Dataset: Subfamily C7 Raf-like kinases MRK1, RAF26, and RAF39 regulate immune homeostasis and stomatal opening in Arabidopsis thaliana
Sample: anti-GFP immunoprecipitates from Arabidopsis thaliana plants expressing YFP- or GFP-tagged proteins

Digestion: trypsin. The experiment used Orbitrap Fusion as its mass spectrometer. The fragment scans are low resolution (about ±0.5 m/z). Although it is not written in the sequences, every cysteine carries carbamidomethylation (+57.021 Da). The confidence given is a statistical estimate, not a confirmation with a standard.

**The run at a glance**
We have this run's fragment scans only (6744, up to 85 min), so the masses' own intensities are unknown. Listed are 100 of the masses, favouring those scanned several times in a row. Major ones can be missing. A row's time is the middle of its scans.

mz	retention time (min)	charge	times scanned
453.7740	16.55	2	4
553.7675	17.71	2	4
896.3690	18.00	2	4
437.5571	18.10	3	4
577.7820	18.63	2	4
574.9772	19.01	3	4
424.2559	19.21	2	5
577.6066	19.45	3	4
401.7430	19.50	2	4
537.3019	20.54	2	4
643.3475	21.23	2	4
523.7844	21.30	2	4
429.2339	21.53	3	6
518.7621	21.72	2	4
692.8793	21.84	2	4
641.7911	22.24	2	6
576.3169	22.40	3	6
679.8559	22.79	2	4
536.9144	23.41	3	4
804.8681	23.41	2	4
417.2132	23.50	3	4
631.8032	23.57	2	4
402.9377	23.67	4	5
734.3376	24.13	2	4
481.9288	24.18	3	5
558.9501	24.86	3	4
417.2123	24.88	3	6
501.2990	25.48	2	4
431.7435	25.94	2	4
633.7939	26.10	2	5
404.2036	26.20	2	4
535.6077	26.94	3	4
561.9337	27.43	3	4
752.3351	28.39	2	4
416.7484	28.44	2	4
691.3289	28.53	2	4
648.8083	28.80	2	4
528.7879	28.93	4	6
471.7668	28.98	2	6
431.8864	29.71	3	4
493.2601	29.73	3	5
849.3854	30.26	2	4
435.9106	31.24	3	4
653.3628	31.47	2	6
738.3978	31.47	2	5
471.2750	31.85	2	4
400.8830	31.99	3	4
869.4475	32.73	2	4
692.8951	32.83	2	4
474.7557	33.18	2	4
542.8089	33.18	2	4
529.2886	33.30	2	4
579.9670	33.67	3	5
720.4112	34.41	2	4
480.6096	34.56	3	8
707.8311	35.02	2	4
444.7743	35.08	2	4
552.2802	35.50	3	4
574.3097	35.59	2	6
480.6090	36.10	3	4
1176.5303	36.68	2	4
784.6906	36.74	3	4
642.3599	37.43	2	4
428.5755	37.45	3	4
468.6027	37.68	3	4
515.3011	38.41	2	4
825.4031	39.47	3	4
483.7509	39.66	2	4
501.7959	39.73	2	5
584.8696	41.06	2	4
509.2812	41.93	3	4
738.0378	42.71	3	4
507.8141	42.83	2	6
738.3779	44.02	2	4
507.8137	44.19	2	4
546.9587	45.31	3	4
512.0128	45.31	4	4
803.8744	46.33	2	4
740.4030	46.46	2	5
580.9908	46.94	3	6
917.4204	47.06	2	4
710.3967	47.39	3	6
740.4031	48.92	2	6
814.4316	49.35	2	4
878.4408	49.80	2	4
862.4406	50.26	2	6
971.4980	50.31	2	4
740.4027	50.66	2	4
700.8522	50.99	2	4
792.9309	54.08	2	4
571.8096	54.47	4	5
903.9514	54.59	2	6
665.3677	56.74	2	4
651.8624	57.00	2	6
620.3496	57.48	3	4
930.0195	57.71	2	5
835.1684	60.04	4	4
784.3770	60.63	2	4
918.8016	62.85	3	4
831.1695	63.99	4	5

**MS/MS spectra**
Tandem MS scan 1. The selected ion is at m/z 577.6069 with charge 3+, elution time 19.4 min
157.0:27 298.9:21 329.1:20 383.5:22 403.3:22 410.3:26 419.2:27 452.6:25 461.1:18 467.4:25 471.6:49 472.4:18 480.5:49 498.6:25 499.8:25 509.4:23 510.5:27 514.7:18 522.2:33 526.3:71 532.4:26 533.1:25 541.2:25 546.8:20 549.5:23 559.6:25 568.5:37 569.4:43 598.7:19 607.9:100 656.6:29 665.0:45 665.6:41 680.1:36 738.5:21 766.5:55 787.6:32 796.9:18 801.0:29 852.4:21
Assigned peaks: 157.0 (b_2 or y_1-H2O) | 403.3 (b_4) | 452.6 (y_9^2) | 532.4 (y_6) | 559.6 (y_11^2) | 607.9 (y_12^2) | 665.0 (y_13^2) | 738.5 (y_14^2) | 766.5 (y_8)
First choice: GVVM(+15.99)NPVDHPHGGGEGR (firm)

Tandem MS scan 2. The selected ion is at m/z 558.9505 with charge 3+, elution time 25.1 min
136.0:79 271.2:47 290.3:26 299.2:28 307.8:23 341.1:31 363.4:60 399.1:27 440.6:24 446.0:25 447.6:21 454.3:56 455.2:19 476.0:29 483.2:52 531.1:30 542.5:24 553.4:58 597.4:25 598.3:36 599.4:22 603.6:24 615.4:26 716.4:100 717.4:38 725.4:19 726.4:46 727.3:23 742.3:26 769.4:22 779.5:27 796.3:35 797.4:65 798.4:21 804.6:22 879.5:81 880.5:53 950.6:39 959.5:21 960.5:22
Assigned peaks: 136.0 (imm(Y)) | 271.2 (b_2) | 299.2 (b_5^2) | 341.1 (y_3) | 363.4 (b_6^2) | 399.1 (b_7^2) | 440.6 (y_7^2) | 454.3 (y_4) | 455.2 (y_4+i) | 476.0 (y_8^2) | 483.2 (b_4) | 553.4 (y_5) | 716.4 (y_6) | 717.4 (y_6+i) | 725.4 (b_6) | 796.3 (b_7) | 879.5 (y_7) | 880.5 (y_7+i) | 950.6 (y_8) | 959.5 (b_8)
First choice: RNPDNQAYYVLGHK (firm)

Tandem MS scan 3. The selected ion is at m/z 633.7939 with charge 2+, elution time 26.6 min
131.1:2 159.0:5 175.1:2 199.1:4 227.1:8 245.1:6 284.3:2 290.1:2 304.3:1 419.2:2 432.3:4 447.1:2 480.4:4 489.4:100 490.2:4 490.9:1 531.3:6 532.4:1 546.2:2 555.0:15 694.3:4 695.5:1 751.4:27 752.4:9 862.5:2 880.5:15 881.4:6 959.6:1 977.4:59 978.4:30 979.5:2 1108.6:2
Assigned peaks: 131.1 (a_2) | 159.0 (b_2) | 175.1 (y_1) | 290.1 (b_3) | 432.3 (y_3) | 480.4 (y_8-H2O^2) | 489.4 (y_8^2) | 531.3 (y_4) | 532.4 (y_4+i) | 555.0 (y_9^2) | 694.3 (y_5) | 695.5 (y_5+i) | 751.4 (y_6) | 752.4 (y_6+i) | 880.5 (y_7) | 881.4 (y_7+i) | 977.4 (y_8) | 978.4 (y_8+i)
First choice: SAMPEGYVQER (firm)

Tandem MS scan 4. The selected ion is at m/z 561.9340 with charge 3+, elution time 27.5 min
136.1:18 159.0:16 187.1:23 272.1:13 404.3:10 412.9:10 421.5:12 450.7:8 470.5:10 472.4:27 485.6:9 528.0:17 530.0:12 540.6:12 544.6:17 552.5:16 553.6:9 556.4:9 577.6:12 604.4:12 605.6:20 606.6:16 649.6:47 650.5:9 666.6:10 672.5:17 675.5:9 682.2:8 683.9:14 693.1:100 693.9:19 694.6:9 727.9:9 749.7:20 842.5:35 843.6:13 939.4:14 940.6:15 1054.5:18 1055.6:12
Assigned peaks: 136.1 (imm(Y)) | 159.0 (a_2) | 187.1 (b_2) | 272.1 (a_3) | 404.3 (y_3) | 470.5 (y_8^2) | 528.0 (y_9^2) | 540.6 (b_11^2) | 577.6 (y_10^2) | 604.4 (y_5) | 605.6 (y_11^2) | 649.6 (y_12^2) | 683.9 (y_13-H2O^2) | 693.1 (y_13^2) | 749.7 (y_14^2) | 939.4 (y_8) | 1054.5 (y_9) | 1055.6 (y_9+i)
First choice: DAISSGVDGYDAETRK (firm)

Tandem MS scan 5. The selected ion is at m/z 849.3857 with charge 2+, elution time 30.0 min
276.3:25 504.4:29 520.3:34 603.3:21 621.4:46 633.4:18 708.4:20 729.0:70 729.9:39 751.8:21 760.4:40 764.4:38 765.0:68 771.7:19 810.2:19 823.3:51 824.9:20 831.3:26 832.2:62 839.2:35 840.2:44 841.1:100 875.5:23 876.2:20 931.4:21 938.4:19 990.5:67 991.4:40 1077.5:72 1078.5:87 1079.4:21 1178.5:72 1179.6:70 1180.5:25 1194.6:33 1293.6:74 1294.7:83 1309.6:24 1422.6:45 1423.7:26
Assigned peaks: 276.3 (y_2) | 504.4 (y_4) | 520.3 (b_5) | 603.3 (b_6-H2O) | 621.4 (b_6) | 708.4 (b_7) | 729.0 (y_12^2) | 760.4 (y_6) | 764.4 (y_13^2) | 823.3 (b_8) | 840.2 (precursor-H2O^2) | 875.5 (y_7) | 938.4 (b_9) | 990.5 (y_8) | 991.4 (y_8+i) | 1077.5 (y_9) | 1178.5 (y_10) | 1194.6 (b_11) | 1293.6 (y_11) | 1309.6 (b_12) | 1422.6 (b_13) | 1423.7 (b_13+i)
First choice: GLAYDTSDDQQDITR (firm)

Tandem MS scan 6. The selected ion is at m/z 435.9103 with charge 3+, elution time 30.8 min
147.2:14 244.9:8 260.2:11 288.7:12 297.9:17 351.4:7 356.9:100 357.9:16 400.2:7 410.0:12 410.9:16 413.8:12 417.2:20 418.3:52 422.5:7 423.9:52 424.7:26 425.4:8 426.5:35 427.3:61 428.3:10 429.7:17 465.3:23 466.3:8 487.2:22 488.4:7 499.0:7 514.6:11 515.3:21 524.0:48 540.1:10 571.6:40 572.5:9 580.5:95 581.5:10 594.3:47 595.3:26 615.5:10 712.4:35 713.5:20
Assigned peaks: 147.2 (y_1) | 260.2 (y_2) | 288.7 (b_5-H2O^2) | 297.9 (b_5^2) | 356.9 (y_6^2) | 465.3 (b_4) | 466.3 (b_4+i) | 487.2 (y_4) | 488.4 (y_4+i) | 524.0 (b_9^2) | 580.5 (b_10^2) | 594.3 (b_5) | 615.5 (y_5) | 712.4 (y_6) | 713.5 (y_6+i)
First choice: HLVDEPQNLIK (firm)

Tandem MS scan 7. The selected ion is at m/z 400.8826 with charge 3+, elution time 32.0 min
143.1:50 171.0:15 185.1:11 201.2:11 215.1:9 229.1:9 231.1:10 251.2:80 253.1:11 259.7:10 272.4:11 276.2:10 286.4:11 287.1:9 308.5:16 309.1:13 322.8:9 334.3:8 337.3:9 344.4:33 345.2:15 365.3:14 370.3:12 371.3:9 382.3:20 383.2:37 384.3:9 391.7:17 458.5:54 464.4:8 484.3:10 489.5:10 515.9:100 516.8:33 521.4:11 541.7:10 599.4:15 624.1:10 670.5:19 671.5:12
Assigned peaks: 143.1 (a_2) | 171.0 (b_2) | 215.1 (y_2-NH3) | 251.2 (y_4^2) | 309.1 (y_5^2) | 344.4 (y_6^2 or y_9^3) | 383.2 (b_4-H2O) | 384.3 (b_4-H2O+i) | 458.5 (y_8^2) | 484.3 (y_4-NH3) | 515.9 (y_9^2)
First choice: GLDDIADIRGR (firm)

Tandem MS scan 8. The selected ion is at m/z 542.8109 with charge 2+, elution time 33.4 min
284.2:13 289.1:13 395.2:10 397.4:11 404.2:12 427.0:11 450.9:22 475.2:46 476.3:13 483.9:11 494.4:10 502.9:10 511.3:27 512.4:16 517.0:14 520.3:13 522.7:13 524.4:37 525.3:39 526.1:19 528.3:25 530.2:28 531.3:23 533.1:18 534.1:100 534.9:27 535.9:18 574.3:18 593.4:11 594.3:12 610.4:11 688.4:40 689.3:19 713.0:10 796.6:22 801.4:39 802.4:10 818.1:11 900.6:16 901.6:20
Assigned peaks: 284.2 (b_3) | 289.1 (y_2) | 397.4 (b_4) | 404.2 (y_3) | 450.9 (y_8^2) | 475.2 (y_4) | 476.3 (y_4+i) | 511.3 (b_5) | 534.1 (precursor-H2O^2) | 574.3 (y_5) | 593.4 (b_6-NH3) | 610.4 (b_6) | 688.4 (y_6) | 689.3 (y_6+i) | 796.6 (b_8) | 801.4 (y_7) | 802.4 (y_7+i) | 900.6 (y_8)
First choice: LAVLNVADNR (firm)

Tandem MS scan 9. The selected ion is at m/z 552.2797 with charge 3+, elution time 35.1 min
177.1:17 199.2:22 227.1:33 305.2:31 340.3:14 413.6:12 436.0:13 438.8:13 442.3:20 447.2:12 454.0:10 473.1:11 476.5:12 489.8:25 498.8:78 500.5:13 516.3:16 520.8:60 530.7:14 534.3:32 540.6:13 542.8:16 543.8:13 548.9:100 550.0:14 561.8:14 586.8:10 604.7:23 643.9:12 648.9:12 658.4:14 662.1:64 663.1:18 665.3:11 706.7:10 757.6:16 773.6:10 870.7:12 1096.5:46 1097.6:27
Assigned peaks: 305.2 (a_4) | 340.3 (y_3-H2O) | 436.0 (y_7^2) | 500.5 (y_8^2) | 548.9 (y_9^2) | 658.4 (y_5) | 662.1 (y_11^2) | 706.7 (b_13^2) | 757.6 (y_6) | 870.7 (y_7) | 1096.5 (y_9) | 1097.6 (y_9+i)
First choice: AGGFPEPEIVHYNPK (firm)

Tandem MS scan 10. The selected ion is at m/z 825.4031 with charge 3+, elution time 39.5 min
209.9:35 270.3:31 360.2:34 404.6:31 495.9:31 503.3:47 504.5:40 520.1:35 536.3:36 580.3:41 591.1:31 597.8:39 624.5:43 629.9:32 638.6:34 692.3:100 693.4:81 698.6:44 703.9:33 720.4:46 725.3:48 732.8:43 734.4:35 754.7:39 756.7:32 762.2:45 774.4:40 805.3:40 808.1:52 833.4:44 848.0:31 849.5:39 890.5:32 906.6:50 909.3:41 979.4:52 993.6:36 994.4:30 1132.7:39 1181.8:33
Assigned peaks: 520.1 (b_5) | 591.1 (y_12^2) | 597.8 (b_12^2) | 692.3 (y_7) | 805.3 (y_8) | 808.1 (b_8) | 906.6 (y_9) | 979.4 (b_20^2) | 993.6 (y_10)
First choice: M(+15.99)SGDLSSNVTVSVTSSTISSNVASK (good)

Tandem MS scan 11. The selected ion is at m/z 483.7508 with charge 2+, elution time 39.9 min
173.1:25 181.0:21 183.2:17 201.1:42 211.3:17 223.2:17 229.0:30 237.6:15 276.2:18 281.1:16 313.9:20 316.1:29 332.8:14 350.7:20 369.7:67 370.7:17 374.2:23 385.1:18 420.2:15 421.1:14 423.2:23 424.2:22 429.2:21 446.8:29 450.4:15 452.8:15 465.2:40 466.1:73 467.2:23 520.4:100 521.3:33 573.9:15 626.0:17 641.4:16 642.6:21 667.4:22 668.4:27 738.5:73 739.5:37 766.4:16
Assigned peaks: 173.1 (a_2) | 183.2 (b_2-H2O) | 201.1 (b_2) | 276.2 (y_2) | 423.2 (y_3) | 429.2 (b_4-H2O) | 520.4 (y_4) | 521.3 (y_4+i) | 667.4 (y_5) | 766.4 (y_6)
First choice: EAVFPFEK (firm)

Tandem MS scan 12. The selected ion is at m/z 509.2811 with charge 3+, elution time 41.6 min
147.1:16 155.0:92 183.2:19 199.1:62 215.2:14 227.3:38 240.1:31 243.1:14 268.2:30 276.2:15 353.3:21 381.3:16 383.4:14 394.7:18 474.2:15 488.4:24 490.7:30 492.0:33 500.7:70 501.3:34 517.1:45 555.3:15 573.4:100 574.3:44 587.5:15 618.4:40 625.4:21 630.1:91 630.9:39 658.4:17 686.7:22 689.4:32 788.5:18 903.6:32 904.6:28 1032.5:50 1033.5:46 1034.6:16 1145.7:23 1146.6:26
Assigned peaks: 147.1 (y_1) | 155.0 (b_2) | 240.1 (a_3) | 268.2 (b_3) | 276.2 (y_2) | 353.3 (a_4) | 381.3 (b_4) | 394.7 (y_6^2) | 488.4 (y_4) | 517.1 (y_8^2) | 573.4 (y_9^2) | 625.4 (y_5) | 630.1 (y_10^2) | 686.7 (y_11^2) | 788.5 (y_6) | 903.6 (y_7) | 1032.5 (y_8) | 1145.7 (y_9)
First choice: GPILLEDYHLVEK (firm)

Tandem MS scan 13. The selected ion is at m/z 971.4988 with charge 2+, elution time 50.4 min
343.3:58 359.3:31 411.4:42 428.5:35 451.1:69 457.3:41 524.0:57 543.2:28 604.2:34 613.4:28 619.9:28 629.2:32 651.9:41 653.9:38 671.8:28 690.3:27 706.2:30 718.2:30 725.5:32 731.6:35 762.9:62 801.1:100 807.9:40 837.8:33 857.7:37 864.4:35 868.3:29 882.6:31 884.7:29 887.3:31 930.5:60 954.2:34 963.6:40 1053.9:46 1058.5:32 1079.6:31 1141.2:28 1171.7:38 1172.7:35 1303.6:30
Assigned peaks: 343.3 (b_3) | 359.3 (y_3) | 731.6 (y_6) | 884.7 (b_16^2) | 930.5 (y_8) | 1058.5 (y_9) | 1171.7 (y_10) | 1172.7 (y_10+i)
First choice: LNDLEDALQQAKEDLAR (good)

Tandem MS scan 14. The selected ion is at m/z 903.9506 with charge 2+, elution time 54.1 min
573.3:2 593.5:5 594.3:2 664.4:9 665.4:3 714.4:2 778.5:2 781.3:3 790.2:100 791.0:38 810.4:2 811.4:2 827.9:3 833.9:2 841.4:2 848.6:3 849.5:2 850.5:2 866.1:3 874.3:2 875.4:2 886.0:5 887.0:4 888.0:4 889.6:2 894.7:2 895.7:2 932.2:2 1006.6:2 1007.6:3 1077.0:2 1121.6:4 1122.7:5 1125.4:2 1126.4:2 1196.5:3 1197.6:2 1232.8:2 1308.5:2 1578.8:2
Assigned peaks: 593.5 (y_5) | 594.3 (y_5+i) | 664.4 (y_6) | 665.4 (y_6+i) | 790.2 (y_15^2) | 848.6 (y_8) | 849.5 (y_8+i) | 1006.6 (y_10) | 1121.6 (y_11) | 1196.5 (b_12-H2O) | 1197.6 (b_12-H2O+i)
First choice: EVPSSWDSAALAGFIEK (good)

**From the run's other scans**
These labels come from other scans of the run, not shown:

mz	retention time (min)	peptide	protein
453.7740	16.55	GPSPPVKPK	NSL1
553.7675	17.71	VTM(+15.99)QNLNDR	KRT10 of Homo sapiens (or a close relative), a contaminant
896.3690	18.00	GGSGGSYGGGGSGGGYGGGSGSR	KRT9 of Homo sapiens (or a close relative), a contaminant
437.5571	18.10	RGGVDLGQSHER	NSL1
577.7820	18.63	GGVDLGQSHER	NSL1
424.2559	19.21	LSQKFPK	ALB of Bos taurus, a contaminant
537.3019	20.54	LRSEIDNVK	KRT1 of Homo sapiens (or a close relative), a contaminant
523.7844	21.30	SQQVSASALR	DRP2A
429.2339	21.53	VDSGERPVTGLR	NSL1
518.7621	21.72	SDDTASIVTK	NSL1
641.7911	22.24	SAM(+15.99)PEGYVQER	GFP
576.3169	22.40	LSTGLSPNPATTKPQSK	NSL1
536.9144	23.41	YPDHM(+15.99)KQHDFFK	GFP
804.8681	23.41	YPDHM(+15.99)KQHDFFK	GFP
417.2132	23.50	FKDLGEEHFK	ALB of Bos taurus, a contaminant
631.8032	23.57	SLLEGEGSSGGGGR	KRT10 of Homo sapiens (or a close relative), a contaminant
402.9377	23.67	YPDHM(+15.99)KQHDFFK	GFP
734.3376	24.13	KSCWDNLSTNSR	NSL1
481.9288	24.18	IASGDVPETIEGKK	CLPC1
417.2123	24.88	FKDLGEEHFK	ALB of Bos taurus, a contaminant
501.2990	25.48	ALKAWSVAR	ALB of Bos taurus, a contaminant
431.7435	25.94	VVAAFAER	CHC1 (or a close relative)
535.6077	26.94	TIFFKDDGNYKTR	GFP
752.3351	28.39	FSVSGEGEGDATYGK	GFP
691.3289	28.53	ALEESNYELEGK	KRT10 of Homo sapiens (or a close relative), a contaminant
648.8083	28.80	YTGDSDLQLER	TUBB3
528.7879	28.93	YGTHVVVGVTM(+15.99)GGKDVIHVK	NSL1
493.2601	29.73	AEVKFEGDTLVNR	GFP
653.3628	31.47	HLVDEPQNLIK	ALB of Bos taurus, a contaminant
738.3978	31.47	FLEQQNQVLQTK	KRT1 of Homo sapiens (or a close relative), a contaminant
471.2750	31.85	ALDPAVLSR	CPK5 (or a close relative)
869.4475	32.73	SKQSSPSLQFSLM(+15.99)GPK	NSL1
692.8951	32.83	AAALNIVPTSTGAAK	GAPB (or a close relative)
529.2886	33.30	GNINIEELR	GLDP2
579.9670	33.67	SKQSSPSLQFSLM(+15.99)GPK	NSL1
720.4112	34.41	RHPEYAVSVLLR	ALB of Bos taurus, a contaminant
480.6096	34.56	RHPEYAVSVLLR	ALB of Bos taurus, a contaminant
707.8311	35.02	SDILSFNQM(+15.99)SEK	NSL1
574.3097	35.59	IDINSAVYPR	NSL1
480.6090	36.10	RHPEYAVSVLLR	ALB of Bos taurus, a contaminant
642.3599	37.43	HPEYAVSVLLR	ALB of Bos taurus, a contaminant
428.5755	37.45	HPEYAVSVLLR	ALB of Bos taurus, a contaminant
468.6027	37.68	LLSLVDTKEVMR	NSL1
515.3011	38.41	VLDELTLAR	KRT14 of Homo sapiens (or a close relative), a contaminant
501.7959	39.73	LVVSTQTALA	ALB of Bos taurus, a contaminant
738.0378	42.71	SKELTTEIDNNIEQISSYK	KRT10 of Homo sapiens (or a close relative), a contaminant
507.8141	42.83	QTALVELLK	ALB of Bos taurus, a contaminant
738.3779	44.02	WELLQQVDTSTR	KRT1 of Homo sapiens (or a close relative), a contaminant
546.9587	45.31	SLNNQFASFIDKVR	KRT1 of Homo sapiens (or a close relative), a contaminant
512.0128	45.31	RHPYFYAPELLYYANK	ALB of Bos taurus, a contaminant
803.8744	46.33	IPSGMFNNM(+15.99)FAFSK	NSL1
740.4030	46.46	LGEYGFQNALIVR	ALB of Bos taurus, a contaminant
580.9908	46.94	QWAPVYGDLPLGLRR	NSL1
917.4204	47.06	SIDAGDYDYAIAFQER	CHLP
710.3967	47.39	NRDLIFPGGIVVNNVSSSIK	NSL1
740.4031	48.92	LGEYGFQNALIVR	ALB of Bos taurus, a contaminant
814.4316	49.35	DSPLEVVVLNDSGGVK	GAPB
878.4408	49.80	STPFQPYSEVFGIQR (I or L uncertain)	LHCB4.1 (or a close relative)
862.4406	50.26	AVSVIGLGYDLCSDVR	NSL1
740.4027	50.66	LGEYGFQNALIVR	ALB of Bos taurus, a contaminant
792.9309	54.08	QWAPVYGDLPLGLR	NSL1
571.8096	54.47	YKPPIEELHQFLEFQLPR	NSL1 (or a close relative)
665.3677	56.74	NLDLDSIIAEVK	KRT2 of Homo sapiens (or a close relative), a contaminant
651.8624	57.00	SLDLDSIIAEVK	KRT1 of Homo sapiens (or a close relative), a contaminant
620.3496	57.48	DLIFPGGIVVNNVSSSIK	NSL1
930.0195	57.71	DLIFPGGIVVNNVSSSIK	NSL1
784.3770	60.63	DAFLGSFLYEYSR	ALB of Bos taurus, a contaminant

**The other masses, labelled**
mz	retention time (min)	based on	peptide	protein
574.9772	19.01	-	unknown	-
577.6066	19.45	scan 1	GVVM(+15.99)NPVDHPHGGGEGR	rpl2-A
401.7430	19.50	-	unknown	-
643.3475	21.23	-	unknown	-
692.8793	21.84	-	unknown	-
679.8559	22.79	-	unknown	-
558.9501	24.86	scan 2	RNPDNQAYYVLGHK	CPK5
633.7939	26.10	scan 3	SAMPEGYVQER	GFP
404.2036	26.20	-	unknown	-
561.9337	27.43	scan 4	DAISSGVDGYDAETRK	TIC110
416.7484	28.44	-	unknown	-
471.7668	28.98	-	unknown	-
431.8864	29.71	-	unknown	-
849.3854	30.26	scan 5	GLAYDTSDDQQDITR	RCA
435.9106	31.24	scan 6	HLVDEPQNLIK	ALB of Bos taurus, a contaminant
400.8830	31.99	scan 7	GLDDIADIRGR	LOX2
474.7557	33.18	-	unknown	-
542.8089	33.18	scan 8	LAVLNVADNR	Leucine-rich repeat-containing N-terminal plant-type domain-containing protein (A0A654F948)
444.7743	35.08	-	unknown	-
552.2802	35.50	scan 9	AGGFPEPEIVHYNPK	CSP41B
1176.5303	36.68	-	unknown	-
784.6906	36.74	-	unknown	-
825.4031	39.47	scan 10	M(+15.99)SGDLSSNVTVSVTSSTISSNVASK	KRT2 of Homo sapiens (or a close relative), a contaminant
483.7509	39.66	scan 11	EAVFPFEK	CARB
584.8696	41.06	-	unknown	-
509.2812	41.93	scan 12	GPILLEDYHLVEK	CAT2
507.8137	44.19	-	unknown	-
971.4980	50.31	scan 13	LNDLEDALQQAKEDLAR	KRT1 of Homo sapiens (or a close relative), a contaminant
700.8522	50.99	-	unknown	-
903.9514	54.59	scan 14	EVPSSWDSAALAGFIEK	NSL1
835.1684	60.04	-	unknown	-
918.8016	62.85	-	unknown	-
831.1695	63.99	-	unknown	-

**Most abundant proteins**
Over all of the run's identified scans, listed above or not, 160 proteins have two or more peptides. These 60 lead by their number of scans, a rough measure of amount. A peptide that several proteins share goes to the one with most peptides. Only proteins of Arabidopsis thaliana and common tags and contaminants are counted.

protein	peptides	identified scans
Albumin (ALB, P02769, Bos taurus), a common contaminant	51	228
MACPF domain-containing protein NSL1 (NSL1, Q9SGN6)	58	218
Keratin, type II cytoskeletal 1 (KRT1, P04264, Homo sapiens), a common contaminant	55	142
Keratin, type II cytoskeletal 2 epidermal (KRT2, P35908, Homo sapiens), a common contaminant	45	105
Keratin, type I cytoskeletal 10 (KRT10, P13645, Homo sapiens), a common contaminant	32	87
Calcium-dependent protein kinase 5 (CPK5, Q38871)	33	83
Green fluorescent protein (GFP, P42212, Aequorea victoria)	18	80
Ferredoxin-dependent glutamate synthase 1, chloroplastic/mitochondrial (GLU1, Q9ZNZ7)	32	65
Keratin, type I cytoskeletal 9 (KRT9, P35527, Homo sapiens), a common contaminant	29	62
Keratin, type II cytoskeletal 5 (KRT5, P13647, Homo sapiens), a common contaminant	24	53
Ribulose bisphosphate carboxylase/oxygenase activase, chloroplastic (RCA, P10896)	23	52
Keratin, type I cytoskeletal 14 (KRT14, P02533, Homo sapiens), a common contaminant	23	52
Lipoxygenase 2, chloroplastic (LOX2, P38418)	26	50
Glycine dehydrogenase (decarboxylating) 1, mitochondrial (GLDP1, Q94B78)	23	50
Protein TIC110, chloroplastic (TIC110, Q8LPR9)	24	44
Coatomer subunit alpha-1 (At1g62020, Q94A40)	24	40
Ribulose bisphosphate carboxylase large chain (rbcL, O03042)	20	40
Phosphoenolpyruvate carboxylase 2 (PPC2, Q5GM68)	25	39
ATP synthase subunit alpha, chloroplastic (atpA, P56757)	17	34
Calcium-dependent protein kinase 28 (CPK28, Q9FKW4)	16	34
Tubulin beta-3 chain (TUBB3, Q9ASR0)	15	33
Clathrin heavy chain 1 (CHC1, Q0WNJ6)	16	29
Glyceraldehyde-3-phosphate dehydrogenase GAPB, chloroplastic (GAPB, P25857)	15	27
Keratin, type I cytoskeletal 16 (KRT16, P08779, Homo sapiens), a common contaminant	13	27
Actin-8 (ACT8, Q96293) (or a close relative)	14	26
Keratin, type II cytoskeletal 6A (KRT6A, P02538, Homo sapiens), a common contaminant	14	25
Dynamin-2B (DRP2B, Q9LQ55)	14	23
Elongation factor Tu, chloroplastic (TUFA, P17745)	12	23
Heat shock 70 kDa protein 1 (HSP70-1, P22953)	10	23
Ubiquitin-ribosomal protein eL40z fusion protein (RPL40A, B9DHA6) (or a close relative)	7	23
Serine hydroxymethyltransferase 1, mitochondrial (SHM1, Q9SZJ5)	13	21
Catalase-3 (CAT3, Q42547)	14	20
Tripeptidyl-peptidase 2 (TPP2, F4JVN6)	15	19
ATP synthase subunit beta, chloroplastic (atpB, P19366)	11	17
Glyceraldehyde-3-phosphate dehydrogenase GAPA1, chloroplastic (GAPA1, P25856)	10	16
Alpha-glucan phosphorylase 1 (PHS1, Q9LIB2)	9	16
Subtilisin-like protease SBT1.6 (SBT1.6, O49607)	9	16
Chaperone protein ClpC1, chloroplastic (CLPC1, Q9FI56)	9	16
Coatomer subunit alpha-2 (At2g21390, Q9SJT9)	8	16
Alpha-S1-casein (CSN1S1, P02662, Bos taurus), a common contaminant	6	16
Alpha-glucan water dikinase 1, chloroplastic (GWD1, Q9SAC6)	10	15
Probable disease resistance RPP8-like protein 4 (RPP8L4, Q9FJK8)	8	15
Glyceraldehyde-3-phosphate dehydrogenase GAPC2, cytosolic (GAPC2, Q9FX54)	8	15
Elongation factor 2 (LOS1, Q9ASR1)	10	14
Carbamoyl phosphate synthase arginine-specific large chain, chloroplastic (CARB, Q42601)	9	14
Presequence protease 1, chloroplastic/mitochondrial (PREP1, Q9LJL3)	10	13
Transketolase-1, chloroplastic (TKL-1, Q8RWV0)	9	13
5-methyltetrahydropteroyltriglutamate--homocysteine methyltransferase 1 (MS1, O50008)	10	12
Polyprotein of EF-Ts, chloroplastic (PETs, Q9SZD6)	9	12
Photosystem II CP47 reaction center protein (psbB, P56777)	7	12
Catalase-2 (CAT2, P25819)	6	12
Tubulin alpha-2 chain (TUBA2, B9DGT7) (or a close relative)	5	12
Trypsin (P00761, Sus scrofa), a common contaminant	2	12
Protein translocase subunit SECA1, chloroplastic (SECA1, Q9SYI0)	6	11
Chlorophyll a-b binding protein CP29.1, chloroplastic (LHCB4.1, Q07473)	5	11
ATP synthase gamma chain 1, chloroplastic (ATPC1, Q01908)	4	11
Elongation factor 1-alpha 1 (A1, P0DH99)	8	10
2-oxoglutarate dehydrogenase, mitochondrial (At3g55410, F4IWV2)	7	10
Actin-7 (ACT7, P53492)	5	10
ATPase 2, plasma membrane-type (AHA2, P19456)	6	9